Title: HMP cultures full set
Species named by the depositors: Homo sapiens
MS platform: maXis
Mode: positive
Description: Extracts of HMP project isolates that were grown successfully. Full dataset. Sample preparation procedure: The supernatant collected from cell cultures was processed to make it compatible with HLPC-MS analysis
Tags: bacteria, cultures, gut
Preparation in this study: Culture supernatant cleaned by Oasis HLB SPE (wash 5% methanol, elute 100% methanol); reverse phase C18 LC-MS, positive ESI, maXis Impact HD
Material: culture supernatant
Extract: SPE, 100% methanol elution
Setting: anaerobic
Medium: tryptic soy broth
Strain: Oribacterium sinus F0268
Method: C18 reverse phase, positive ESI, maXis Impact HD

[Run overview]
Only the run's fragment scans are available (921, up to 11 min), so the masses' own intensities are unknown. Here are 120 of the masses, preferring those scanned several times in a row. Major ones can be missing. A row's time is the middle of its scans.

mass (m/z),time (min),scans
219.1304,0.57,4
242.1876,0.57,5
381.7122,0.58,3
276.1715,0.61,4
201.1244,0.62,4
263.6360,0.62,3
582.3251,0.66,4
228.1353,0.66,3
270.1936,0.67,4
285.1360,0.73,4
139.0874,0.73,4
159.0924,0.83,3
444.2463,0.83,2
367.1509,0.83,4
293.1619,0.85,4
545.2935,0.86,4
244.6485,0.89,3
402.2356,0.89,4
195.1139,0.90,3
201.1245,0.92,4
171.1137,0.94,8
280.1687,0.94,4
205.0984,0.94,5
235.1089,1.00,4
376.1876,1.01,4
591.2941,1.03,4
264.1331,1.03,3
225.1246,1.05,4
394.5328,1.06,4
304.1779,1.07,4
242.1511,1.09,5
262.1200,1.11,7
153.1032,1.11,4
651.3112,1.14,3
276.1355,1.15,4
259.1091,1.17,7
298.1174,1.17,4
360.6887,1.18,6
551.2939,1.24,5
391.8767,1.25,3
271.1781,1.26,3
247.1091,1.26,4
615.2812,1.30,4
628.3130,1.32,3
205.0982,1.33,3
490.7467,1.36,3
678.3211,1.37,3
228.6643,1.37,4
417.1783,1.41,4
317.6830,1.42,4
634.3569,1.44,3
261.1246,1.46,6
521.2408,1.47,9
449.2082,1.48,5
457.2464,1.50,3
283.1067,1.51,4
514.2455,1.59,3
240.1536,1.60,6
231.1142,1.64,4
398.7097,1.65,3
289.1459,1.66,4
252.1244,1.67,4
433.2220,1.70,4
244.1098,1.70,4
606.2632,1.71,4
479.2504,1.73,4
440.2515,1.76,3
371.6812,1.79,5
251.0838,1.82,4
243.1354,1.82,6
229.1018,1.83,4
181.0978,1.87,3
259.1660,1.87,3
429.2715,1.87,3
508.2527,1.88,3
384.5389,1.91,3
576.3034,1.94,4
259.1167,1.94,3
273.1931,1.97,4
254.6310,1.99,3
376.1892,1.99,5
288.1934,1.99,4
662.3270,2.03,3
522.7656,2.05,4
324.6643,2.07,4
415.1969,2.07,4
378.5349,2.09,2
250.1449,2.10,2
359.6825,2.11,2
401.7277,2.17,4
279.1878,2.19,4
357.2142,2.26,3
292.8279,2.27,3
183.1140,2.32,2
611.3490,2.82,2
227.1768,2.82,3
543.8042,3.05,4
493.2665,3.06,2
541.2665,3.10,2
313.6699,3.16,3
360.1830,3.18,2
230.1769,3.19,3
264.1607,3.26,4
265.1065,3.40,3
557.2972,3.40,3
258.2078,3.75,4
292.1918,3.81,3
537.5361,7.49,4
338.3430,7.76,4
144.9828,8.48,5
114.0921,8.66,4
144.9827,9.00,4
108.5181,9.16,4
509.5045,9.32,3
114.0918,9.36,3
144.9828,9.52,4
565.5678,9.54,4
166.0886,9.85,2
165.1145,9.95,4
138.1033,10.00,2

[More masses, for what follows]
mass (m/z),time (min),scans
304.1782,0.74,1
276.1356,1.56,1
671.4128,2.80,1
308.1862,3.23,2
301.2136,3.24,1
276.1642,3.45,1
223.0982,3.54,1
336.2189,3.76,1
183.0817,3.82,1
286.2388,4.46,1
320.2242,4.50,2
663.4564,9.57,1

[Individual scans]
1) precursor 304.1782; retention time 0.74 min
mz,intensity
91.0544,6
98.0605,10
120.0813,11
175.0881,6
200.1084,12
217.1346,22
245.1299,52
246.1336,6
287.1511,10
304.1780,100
Likely N=C(N)NCCCC1NC(=O)C(Cc2ccccc2)NC1=O or a close isomer (C15H21N5O2, [M+H]+). Confidence 0.78.
Fragment ions: 304.1780 C15H22N5O2+ (precursor); 287.1511 C15H19N4O2+ loss of NH3; 245.1299 C14H17N2O2+ loss of CH5N3; 217.1346 C13H17N2O+ loss of C2H5N3O; 200.1084 C13H14NO+ loss of C2H8N4O; 175.0881 C10H11N2O+ loss of C5H11N3O; 98.0605 C5H8NO+; 91.0544 C7H7+

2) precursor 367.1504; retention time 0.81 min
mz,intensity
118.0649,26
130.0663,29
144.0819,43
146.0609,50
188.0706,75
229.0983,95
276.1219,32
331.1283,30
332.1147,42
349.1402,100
Likely 1-beta-D-Glucopyranosyl-L-tryptophan, NC(Cc1cn(C2OC(CO)C(O)C(O)C2O)c2ccccc12)C(=O)O or a close isomer (C17H22N2O7, [M+H]+). Confidence 0.84.
Fragment ions: 349.1402 C17H21N2O6+ loss of H2O; 332.1147 C17H18NO6+ loss of H2O + NH3; 331.1283 C17H19N2O5+ loss of 2 H2O; 229.0983 C13H13N2O2+ loss of C4H10O5; 188.0706 C11H10NO2+ loss of C6H13NO5; 146.0609 C9H8NO+; 144.0819 C10H10N+; 130.0663 C9H8N+; 118.0649 C8H8N+

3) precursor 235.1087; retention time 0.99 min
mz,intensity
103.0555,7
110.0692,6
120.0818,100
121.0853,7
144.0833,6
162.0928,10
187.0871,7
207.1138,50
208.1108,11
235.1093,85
Likely CYCLO(-PHE-SER), O=C1NC(Cc2ccccc2)C(=O)NC1CO or a close isomer (C12H14N2O3, [M+H]+). Confidence 0.72.
Fragment ions: 235.1093 C12H15N2O3+ (precursor); 207.1138 C11H15N2O2+ loss of CO; 187.0871 C11H11N2O+ loss of CH4O2; 162.0928 C10H12NO+ loss of C2H3NO2; 103.0555 C8H7+ loss of C4H8N2O3

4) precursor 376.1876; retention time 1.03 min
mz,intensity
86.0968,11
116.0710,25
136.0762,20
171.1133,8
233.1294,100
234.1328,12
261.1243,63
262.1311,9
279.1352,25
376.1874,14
Likely Pro-Tyr-Pro, O=C(NC(Cc1ccc(O)cc1)C(=O)N1CCCC1C(=O)O)C1CCCN1 or a close isomer (C19H25N3O5, [M+H]+). Confidence 0.73.
Fragment ions: 279.1352 C14H19N2O4+ loss of C5H7NO; 261.1243 C14H17N2O3+ loss of C5H9NO2; 233.1294 C13H17N2O2+ loss of C6H9NO3; 171.1133 C8H15N2O2+; 136.0762 C8H10NO+; 116.0710 C5H10NO2+; 86.0968 C5H12N+

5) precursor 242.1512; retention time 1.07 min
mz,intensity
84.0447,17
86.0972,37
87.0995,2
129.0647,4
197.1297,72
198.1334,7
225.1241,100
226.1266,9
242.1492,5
Tentatively CC(C)CC1NC(=O)C(CCC(N)=O)NC1=O or a related isomer (C11H19N3O3, [M+H]+). Confidence 0.63.
Fragment ions: 242.1492 C11H20N3O3+ (precursor); 225.1241 C11H17N2O3+ loss of NH3; 197.1297 C10H17N2O2+ loss of CH3NO; 86.0972 C5H12N+ loss of C6H8N2O3; 84.0447 C4H6NO+ loss of C7H14N2O2

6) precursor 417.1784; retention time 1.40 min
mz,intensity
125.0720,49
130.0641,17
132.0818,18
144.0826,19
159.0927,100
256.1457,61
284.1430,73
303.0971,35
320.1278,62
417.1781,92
Likely O=C(O)CC(NC(=O)C(Cc1c[nH]c2ccccc12)NC(=O)C1CCCN1)C(=O)O or a close isomer (C20H24N4O6, [M+H]+). Confidence 0.75.
Fragment ions: 417.1781 C20H25N4O6+ (precursor); 303.0971 C15H15N2O5+ loss of C5H10N2O; 284.1430 C18H20O3+•; 256.1457 C15H18N3O+ loss of C5H7NO5; 159.0927 C10H11N2+; 144.0826 C10H10N+; 132.0818 C9H10N+; 125.0720 C6H9N2O+

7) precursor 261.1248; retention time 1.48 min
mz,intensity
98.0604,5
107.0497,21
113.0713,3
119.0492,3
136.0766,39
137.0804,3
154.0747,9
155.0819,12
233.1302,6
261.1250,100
[M+H]+, C14H16N2O3, O=C1C(Cc2ccc(O)cc2)N=C(O)C2CCCN12, cyclo(tyrosyl-prolyl) [level 2] No standard was run, so an isomer is possible.
Fragment ions: 261.1250 C14H17N2O3+ (precursor); 233.1302 C13H17N2O2+ loss of CO; 155.0819 C7H11N2O2+ from *C1N=C(O)C2CCCN2C1=O; 154.0747 C7H10N2O2+•; 136.0766 C8H10NO+ tyrosine immonium; 119.0492 C8H7O+ loss of C6H10N2O2; 113.0713 C5H9N2O+ loss of C9H8O2; 107.0497 C7H7O+ hydroxybenzyl; 98.0604 C5H8NO+ loss of C9H9NO2

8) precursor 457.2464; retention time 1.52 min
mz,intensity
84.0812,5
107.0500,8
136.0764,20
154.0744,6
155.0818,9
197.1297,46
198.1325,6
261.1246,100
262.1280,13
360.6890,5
Tentatively Mabetailiamide, CC(C)C1NC(=O)C2CCCN2C(=O)C(Cc2ccc(O)cc2)NC(=O)C2CCCN2C1=O or a related isomer (C24H32N4O5, [M+H]+). Confidence 0.59. Class: Carboxylic acids and derivatives.
Fragment ions: 261.1246 C14H17N2O3+ loss of C10H16N2O2; 197.1297 C10H17N2O2+; 155.0818 C7H11N2O2+; 136.0764 C8H10NO+; 107.0500 C7H7O+; 84.0812 C5H10N+

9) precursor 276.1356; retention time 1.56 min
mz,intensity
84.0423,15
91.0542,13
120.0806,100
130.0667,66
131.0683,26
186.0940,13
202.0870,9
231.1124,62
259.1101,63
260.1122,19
Likely Cyclo(S-Phe-S-Gln), NC(=O)CCC1NC(=O)C(Cc2ccccc2)NC1=O or a close isomer (C14H17N3O3, [M+H]+). Confidence 0.72.
Fragment ions: 259.1101 C14H15N2O3+ loss of NH3; 231.1124 C13H15N2O2+ loss of CH3NO; 202.0870 C12H12NO2+ loss of C2H6N2O; 130.0667 C9H8N+ loss of C5H10N2O3; 91.0542 C7H7+ loss of C7H11N3O3

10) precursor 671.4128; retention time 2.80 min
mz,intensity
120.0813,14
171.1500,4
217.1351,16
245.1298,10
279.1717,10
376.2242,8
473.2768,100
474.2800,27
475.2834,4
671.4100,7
Tentatively CC(C)CC(NC(=O)C(Cc1ccccc1)NC(=O)C1CCCN1C(=O)C1CCCN1C(=O)C(NC(=O)C(N)C(C)C)C(C)C)C(=O)O or a related isomer (C35H54N6O7, [M+H]+). Confidence 0.58. Class: Polypeptides.
Fragment ions: 671.4100 C35H55N6O7+ (precursor); 376.2242 C20H30N3O4+; 279.1717 C15H23N2O3+; 245.1298 C14H17N2O2+; 217.1351 C13H17N2O+

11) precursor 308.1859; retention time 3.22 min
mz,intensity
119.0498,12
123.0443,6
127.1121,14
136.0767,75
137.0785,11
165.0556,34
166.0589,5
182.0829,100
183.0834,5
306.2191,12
[M+H]+ of C17H25NO4. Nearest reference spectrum Tyr-C8:0, CCCCCCCC(=O)NC(Cc1ccc(O)cc1)C(=O)O; the fit is partial, so an isomer is as likely.
Fragment ions: 182.0829 C9H12NO3+ loss of C8H14O; 165.0556 C9H9O3+ loss of C8H17NO; 136.0767 C8H10NO+ loss of C9H16O3; 127.1121 C8H15O+ loss of C9H11NO3; 123.0443 C7H7O2+ loss of C10H19NO2; 119.0498 C8H7O+ loss of C9H19NO3

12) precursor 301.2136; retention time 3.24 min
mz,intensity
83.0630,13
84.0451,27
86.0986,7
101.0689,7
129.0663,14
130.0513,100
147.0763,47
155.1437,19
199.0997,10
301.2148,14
Tentatively Gln-C10:0, CCCCCCCCCC(=O)NC(CCC(N)=O)C(=O)O (C15H28N2O4, [M+H]+). Confidence 0.61.
Candidates for C15H28N2O4 [M+H]+, with the chance of each: Gln-C10:0, CCCCCCCCCC(=O)NC(CCC(N)=O)C(=O)O 0.61; 2-amino-5-(decanoylamino)-5-oxopentanoic acid, CCCCCCCCCC(=O)NC(=O)CCC(N)C(=O)O 0.04; other 0.35
Fragment ions: 301.2148 C15H29N2O4+ (precursor); 155.1437 C10H19O+ loss of C5H10N2O3; 147.0763 C5H11N2O3+ loss of C10H18O; 130.0513 C5H8NO3+ loss of C10H21NO; 129.0663 C5H9N2O2+ loss of C10H20O2; 84.0451 C4H6NO+

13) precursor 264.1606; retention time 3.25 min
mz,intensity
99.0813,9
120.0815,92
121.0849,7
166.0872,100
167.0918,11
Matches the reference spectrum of Phe-C6:0. Formula C15H21NO3, ion [M+H]+, structure CCCCCC(=O)NC(Cc1ccccc1)C(=O)O.
Fragment ions: 166.0872 C9H12NO2+ from *NC(Cc1ccccc1)C(=O)O; 99.0813 C6H11O+ from *C(=O)CCCCC

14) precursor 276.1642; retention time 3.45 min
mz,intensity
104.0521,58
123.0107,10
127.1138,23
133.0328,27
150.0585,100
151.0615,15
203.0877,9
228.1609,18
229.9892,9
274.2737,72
Likely Met-C8:0, CCCCCCCC(=O)NC(CCSC)C(=O)O or a close isomer (C13H25NO3S, [M+H]+). This scan alone may not settle the call. Confidence 0.70.
Candidates for C13H25NO3S [M+H]+, with the chance of each: Met-C8:0, CCCCCCCC(=O)NC(CCSC)C(=O)O 0.35; other 0.65
Fragment ions: 228.1609 C12H22NO3+ loss of CH4S; 150.0585 C5H12NO2S+ loss of C8H14O; 133.0328 C5H9O2S+ loss of C8H17NO; 123.0107 C3H7O3S+ loss of C10H19N; 104.0521 C4H10NS+ loss of C9H16O3

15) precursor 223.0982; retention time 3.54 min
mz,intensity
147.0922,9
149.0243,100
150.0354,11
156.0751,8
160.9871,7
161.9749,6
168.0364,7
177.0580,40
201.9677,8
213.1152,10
Likely Diethyl phthalate, CCOC(=O)c1ccccc1C(=O)OCC (C12H14O4, [M+H]+). This scan alone may not settle the call. Confidence 0.87.
Candidates for C12H14O4 [M+H]+, with the chance of each: Diethyl phthalate, CCOC(=O)c1ccccc1C(=O)OCC 0.87; other 0.13
Fragment ions: 149.0243 C8H5O3+ loss of C4H10O

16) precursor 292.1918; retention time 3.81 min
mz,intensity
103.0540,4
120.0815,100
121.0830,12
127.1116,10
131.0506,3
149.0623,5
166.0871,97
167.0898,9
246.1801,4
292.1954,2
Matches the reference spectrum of Phe-C8:0. Formula C17H25NO3, ion [M+H]+, structure CCCCCCCC(=O)NC(Cc1ccccc1)C(=O)O. Isomers are not excluded.
Fragment ions: 292.1954 C17H26NO3+ (precursor); 166.0871 C9H12NO2+ from *NC(Cc1ccccc1)C(=O)O; 131.0506 C9H7O+ loss of C8H19NO2; 127.1116 C8H15O+ from *C(=O)CCCCCCC; 103.0540 C8H7+ loss of C9H19NO3

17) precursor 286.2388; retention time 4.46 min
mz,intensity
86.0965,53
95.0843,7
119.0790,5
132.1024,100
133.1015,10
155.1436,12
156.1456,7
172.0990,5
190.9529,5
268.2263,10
Tentatively Leu-C10:0, CCCCCCCCCC(=O)NC(CC(C)C)C(=O)O or a related isomer (C16H31NO3, [M+H]+). This scan alone may not settle the call. Confidence 0.60.
Candidates for C16H31NO3 [M+H]+, with the chance of each: Leu-C10:0, CCCCCCCCCC(=O)NC(CC(C)C)C(=O)O 0.39; 2-(decanoylamino)hexanoic acid, CCCCCCCCCC(=O)NC(CCCC)C(=O)O 0.06; 2-(decanoylamino)-3-methylpentanoic acid, CCCCCCCCCC(=O)NC(C(=O)O)C(C)CC (in silico) 0.04; other 0.51
Fragment ions: 268.2263 C16H30NO2+ loss of H2O; 155.1436 C10H19O+ loss of C6H13NO2; 133.1015 C10H13+; 132.1024 C6H14NO2+ loss of C10H18O; 86.0965 C5H12N+

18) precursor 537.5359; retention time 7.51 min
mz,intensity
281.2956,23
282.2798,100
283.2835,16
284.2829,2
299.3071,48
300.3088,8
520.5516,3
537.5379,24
Tentatively N-[2-(hexadecanoylamino)ethyl]hexadecanamide, CCCCCCCCCCCCCCCC(=O)NCCNC(=O)CCCCCCCCCCCCCCC or a related isomer (C34H68N2O2, [M+H]+). Confidence 0.68. Class: Fatty Acyls.
Fragment ions: 537.5379 C34H69N2O2+ (precursor); 299.3071 C18H39N2O+; 282.2798 C18H36NO+; 281.2956 C18H37N2+

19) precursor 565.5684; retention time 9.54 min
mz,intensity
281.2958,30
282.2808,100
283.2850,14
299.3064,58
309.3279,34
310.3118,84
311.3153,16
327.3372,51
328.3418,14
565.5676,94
Likely N-[2-(hexadecanoylamino)ethyl]octadecanamide, CCCCCCCCCCCCCCCCCC(=O)NCCNC(=O)CCCCCCCCCCCCCCC or a close isomer (C36H72N2O2, [M+H]+). Confidence 0.73.
Fragment ions: 565.5676 C36H73N2O2+ (precursor); 327.3372 C20H43N2O+; 310.3118 C20H40NO+; 309.3279 C20H41N2+; 299.3064 C18H39N2O+; 282.2808 C18H36NO+; 281.2958 C18H37N2+

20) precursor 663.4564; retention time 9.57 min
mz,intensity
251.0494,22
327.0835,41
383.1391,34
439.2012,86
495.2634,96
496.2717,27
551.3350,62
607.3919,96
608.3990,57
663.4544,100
Likely Tris(2,4-di-tert-butylphenyl)phosphate, CC(C)(C)c1ccc(OP(=O)(Oc2ccc(C(C)(C)C)cc2C(C)(C)C)Oc2ccc(C(C)(C)C)cc2C(C)(C)C)c(C(C)(C)C)c1 (C42H63O4P, [M+H]+).

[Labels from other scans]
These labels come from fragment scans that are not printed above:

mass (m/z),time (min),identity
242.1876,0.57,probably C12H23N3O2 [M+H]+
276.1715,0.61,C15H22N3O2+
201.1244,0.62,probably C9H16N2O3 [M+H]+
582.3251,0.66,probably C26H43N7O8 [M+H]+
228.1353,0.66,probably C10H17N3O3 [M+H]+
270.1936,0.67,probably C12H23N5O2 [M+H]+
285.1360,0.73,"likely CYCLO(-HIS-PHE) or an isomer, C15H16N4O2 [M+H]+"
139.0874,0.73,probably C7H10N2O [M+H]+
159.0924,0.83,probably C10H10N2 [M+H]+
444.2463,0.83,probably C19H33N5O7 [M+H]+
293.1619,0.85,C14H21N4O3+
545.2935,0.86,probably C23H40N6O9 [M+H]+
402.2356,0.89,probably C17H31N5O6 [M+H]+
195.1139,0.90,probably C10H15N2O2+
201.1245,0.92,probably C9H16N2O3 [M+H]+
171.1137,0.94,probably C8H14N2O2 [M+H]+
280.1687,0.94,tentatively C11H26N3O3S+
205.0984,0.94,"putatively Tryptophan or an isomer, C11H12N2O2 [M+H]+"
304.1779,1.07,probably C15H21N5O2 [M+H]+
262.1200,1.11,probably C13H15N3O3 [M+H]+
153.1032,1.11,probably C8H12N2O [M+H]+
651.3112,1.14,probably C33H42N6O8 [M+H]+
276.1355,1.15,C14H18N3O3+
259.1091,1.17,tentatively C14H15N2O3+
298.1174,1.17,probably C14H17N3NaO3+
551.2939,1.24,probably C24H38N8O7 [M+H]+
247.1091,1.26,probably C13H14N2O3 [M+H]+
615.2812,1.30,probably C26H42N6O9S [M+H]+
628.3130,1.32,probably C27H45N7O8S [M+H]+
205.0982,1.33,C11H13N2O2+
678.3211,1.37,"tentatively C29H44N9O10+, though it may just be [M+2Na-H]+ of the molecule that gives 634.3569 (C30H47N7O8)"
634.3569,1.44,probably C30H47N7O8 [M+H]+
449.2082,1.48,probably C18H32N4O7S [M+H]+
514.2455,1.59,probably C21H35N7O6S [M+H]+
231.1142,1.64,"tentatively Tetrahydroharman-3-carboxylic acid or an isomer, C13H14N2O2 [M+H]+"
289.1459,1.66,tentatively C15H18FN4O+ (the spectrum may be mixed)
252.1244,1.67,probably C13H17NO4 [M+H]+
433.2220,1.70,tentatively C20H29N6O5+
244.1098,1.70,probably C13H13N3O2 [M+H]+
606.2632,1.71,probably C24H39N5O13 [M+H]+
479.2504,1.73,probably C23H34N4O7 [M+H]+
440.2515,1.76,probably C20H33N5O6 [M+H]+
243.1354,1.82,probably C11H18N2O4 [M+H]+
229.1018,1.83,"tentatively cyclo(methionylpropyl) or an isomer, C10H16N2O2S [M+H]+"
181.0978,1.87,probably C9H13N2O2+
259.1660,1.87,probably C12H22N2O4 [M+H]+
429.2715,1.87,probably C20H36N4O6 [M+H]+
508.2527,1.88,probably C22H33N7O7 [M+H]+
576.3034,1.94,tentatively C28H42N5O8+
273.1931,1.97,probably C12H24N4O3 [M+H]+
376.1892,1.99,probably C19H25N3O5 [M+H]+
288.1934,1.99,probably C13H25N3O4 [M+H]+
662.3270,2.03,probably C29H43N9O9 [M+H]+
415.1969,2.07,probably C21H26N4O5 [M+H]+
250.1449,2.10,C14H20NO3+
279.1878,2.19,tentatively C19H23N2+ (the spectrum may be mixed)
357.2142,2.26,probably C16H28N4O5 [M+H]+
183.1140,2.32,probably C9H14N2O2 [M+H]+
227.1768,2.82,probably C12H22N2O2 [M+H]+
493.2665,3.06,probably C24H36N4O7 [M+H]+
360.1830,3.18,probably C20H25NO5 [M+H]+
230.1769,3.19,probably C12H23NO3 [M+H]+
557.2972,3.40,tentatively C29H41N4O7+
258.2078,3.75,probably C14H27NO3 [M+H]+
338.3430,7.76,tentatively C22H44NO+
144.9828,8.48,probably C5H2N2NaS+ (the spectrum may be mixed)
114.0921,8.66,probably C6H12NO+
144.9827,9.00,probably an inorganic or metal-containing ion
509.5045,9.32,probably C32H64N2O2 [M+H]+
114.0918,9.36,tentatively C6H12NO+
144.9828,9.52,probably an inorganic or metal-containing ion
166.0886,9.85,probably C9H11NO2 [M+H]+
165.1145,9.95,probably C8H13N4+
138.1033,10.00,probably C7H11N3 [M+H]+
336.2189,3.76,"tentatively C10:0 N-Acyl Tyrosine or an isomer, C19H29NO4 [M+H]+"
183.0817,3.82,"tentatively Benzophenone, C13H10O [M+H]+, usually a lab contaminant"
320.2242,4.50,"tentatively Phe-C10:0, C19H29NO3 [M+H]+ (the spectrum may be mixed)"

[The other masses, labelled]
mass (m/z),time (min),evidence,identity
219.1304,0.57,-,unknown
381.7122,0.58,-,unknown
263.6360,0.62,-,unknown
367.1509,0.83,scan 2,"likely 1-beta-D-Glucopyranosyl-L-tryptophan or an isomer, C17H22N2O7 [M+H]+"
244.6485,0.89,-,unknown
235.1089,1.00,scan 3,"likely CYCLO(-PHE-SER) or an isomer, C12H14N2O3 [M+H]+"
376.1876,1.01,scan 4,"likely Pro-Tyr-Pro or an isomer, C19H25N3O5 [M+H]+"
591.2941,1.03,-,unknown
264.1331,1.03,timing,probably [M+Na]+ of the molecule that gives 242.1511 (tentatively CC(C)CC1NC(=O)C(CCC(N)=O)NC1=O or an isomer)
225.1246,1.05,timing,probably [M+H-NH3]+ of the molecule that gives 242.1511 (tentatively CC(C)CC1NC(=O)C(CCC(N)=O)NC1=O or an isomer)
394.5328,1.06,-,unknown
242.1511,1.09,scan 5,"tentatively CC(C)CC1NC(=O)C(CCC(N)=O)NC1=O or an isomer, C11H19N3O3 [M+H]+"
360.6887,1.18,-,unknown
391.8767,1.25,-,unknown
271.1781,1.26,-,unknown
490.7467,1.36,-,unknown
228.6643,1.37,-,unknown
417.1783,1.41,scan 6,"likely O=C(O)CC(NC(=O)C(Cc1c[nH]c2ccccc12)NC(=O)C1CCCN1)C(=O)O or an isomer, C20H24N4O6 [M+H]+"
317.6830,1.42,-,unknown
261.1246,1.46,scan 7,"putatively cyclo(tyrosyl-prolyl), C14H16N2O3 [M+H]+"
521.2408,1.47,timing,probably [2M+H]+ of the molecule that gives 261.1246 (putatively cyclo(tyrosyl-prolyl))
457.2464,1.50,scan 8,"tentatively Mabetailiamide or an isomer, C24H32N4O5 [M+H]+"
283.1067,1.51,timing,probably [M+Na]+ of the molecule that gives 261.1246 (putatively cyclo(tyrosyl-prolyl))
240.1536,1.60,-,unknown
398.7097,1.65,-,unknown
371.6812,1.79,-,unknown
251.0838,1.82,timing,probably [M+Na]+ of the molecule that gives 229.1018 (tentatively cyclo(methionylpropyl) or an isomer)
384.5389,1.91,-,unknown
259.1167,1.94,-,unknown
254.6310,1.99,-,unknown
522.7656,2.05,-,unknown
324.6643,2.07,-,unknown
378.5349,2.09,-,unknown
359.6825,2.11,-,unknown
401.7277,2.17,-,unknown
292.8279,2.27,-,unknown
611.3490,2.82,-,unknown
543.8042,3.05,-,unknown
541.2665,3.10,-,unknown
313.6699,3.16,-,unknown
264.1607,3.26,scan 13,"putatively Phe-C6:0, C15H21NO3 [M+H]+"
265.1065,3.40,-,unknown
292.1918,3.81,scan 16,"putatively Phe-C8:0, C17H25NO3 [M+H]+"
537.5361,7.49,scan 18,"tentatively N-[2-(hexadecanoylamino)ethyl]hexadecanamide or an isomer, C34H68N2O2 [M+H]+, usually a lab contaminant"
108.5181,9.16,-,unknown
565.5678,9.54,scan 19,"likely N-[2-(hexadecanoylamino)ethyl]octadecanamide or an isomer, C36H72N2O2 [M+H]+, usually a lab contaminant"
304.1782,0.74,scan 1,"likely N=C(N)NCCCC1NC(=O)C(Cc2ccccc2)NC1=O or an isomer, C15H21N5O2 [M+H]+"
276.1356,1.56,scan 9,"likely Cyclo(S-Phe-S-Gln) or an isomer, C14H17N3O3 [M+H]+"
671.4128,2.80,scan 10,"tentatively CC(C)CC(NC(=O)C(Cc1ccccc1)NC(=O)C1CCCN1C(=O)C1CCCN1C(=O)C(NC(=O)C(N)C(C)C)C(C)C)C(=O)O or an isomer, C35H54N6O7 [M+H]+"
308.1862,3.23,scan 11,"tentatively Tyr-C8:0 or an isomer, C17H25NO4 [M+H]+"
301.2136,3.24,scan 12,"tentatively Gln-C10:0, C15H28N2O4 [M+H]+"
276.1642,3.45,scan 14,"likely Met-C8:0 or an isomer, C13H25NO3S [M+H]+"
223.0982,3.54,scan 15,"likely Diethyl phthalate, C12H14O4 [M+H]+, usually a lab contaminant"
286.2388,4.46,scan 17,"tentatively Leu-C10:0 or an isomer, C16H31NO3 [M+H]+"
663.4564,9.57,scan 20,"likely Tris(2,4-di-tert-butylphenyl)phosphate, C42H63O4P [M+H]+, usually a lab contaminant"

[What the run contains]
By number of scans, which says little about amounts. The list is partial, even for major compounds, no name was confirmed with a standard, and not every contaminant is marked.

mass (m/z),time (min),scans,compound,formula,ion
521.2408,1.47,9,putatively cyclo(tyrosyl-prolyl),C14H16N2O3,probably [2M+H]+
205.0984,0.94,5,putatively Tryptophan or an isomer,C11H12N2O2,[M+H]+
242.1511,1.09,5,tentatively CC(C)CC1NC(=O)C(CCC(N)=O)NC1=O or an isomer,C11H19N3O3,[M+H]+
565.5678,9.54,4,"likely N-[2-(hexadecanoylamino)ethyl]octadecanamide or an isomer, usually a lab contaminant",C36H72N2O2,[M+H]+
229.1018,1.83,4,tentatively cyclo(methionylpropyl) or an isomer,C10H16N2O2S,[M+H]+
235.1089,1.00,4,likely CYCLO(-PHE-SER) or an isomer,C12H14N2O3,[M+H]+
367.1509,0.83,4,likely 1-beta-D-Glucopyranosyl-L-tryptophan or an isomer,C17H22N2O7,[M+H]+
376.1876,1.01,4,likely Pro-Tyr-Pro or an isomer,C19H25N3O5,[M+H]+
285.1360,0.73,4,likely CYCLO(-HIS-PHE) or an isomer,C15H16N4O2,[M+H]+
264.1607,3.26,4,putatively Phe-C6:0,C15H21NO3,[M+H]+
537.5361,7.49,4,"tentatively N-[2-(hexadecanoylamino)ethyl]hexadecanamide or an isomer, usually a lab contaminant",C34H68N2O2,[M+H]+
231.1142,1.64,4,tentatively Tetrahydroharman-3-carboxylic acid or an isomer,C13H14N2O2,[M+H]+
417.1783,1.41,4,likely O=C(O)CC(NC(=O)C(Cc1c[nH]c2ccccc12)NC(=O)C1CCCN1)C(=O)O or an isomer,C20H24N4O6,[M+H]+
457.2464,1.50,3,tentatively Mabetailiamide or an isomer,C24H32N4O5,[M+H]+
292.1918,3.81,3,putatively Phe-C8:0,C17H25NO3,[M+H]+
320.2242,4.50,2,tentatively Phe-C10:0 (the spectrum may be mixed),C19H29NO3,[M+H]+
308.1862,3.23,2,tentatively Tyr-C8:0 or an isomer,C17H25NO4,[M+H]+
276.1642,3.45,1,likely Met-C8:0 or an isomer,C13H25NO3S,[M+H]+
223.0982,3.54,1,"likely Diethyl phthalate, usually a lab contaminant",C12H14O4,[M+H]+
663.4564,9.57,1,"likely Tris(2,4-di-tert-butylphenyl)phosphate, usually a lab contaminant",C42H63O4P,[M+H]+
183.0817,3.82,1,"tentatively Benzophenone, usually a lab contaminant",C13H10O,[M+H]+
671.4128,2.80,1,tentatively CC(C)CC(NC(=O)C(Cc1ccccc1)NC(=O)C1CCCN1C(=O)C1CCCN1C(=O)C(NC(=O)C(N)C(C)C)C(C)C)C(=O)O or an isomer,C35H54N6O7,[M+H]+
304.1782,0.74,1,likely N=C(N)NCCCC1NC(=O)C(Cc2ccccc2)NC1=O or an isomer,C15H21N5O2,[M+H]+
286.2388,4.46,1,tentatively Leu-C10:0 or an isomer,C16H31NO3,[M+H]+
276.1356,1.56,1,likely Cyclo(S-Phe-S-Gln) or an isomer,C14H17N3O3,[M+H]+
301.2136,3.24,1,tentatively Gln-C10:0,C15H28N2O4,[M+H]+
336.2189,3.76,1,tentatively C10:0 N-Acyl Tyrosine or an isomer,C19H29NO4,[M+H]+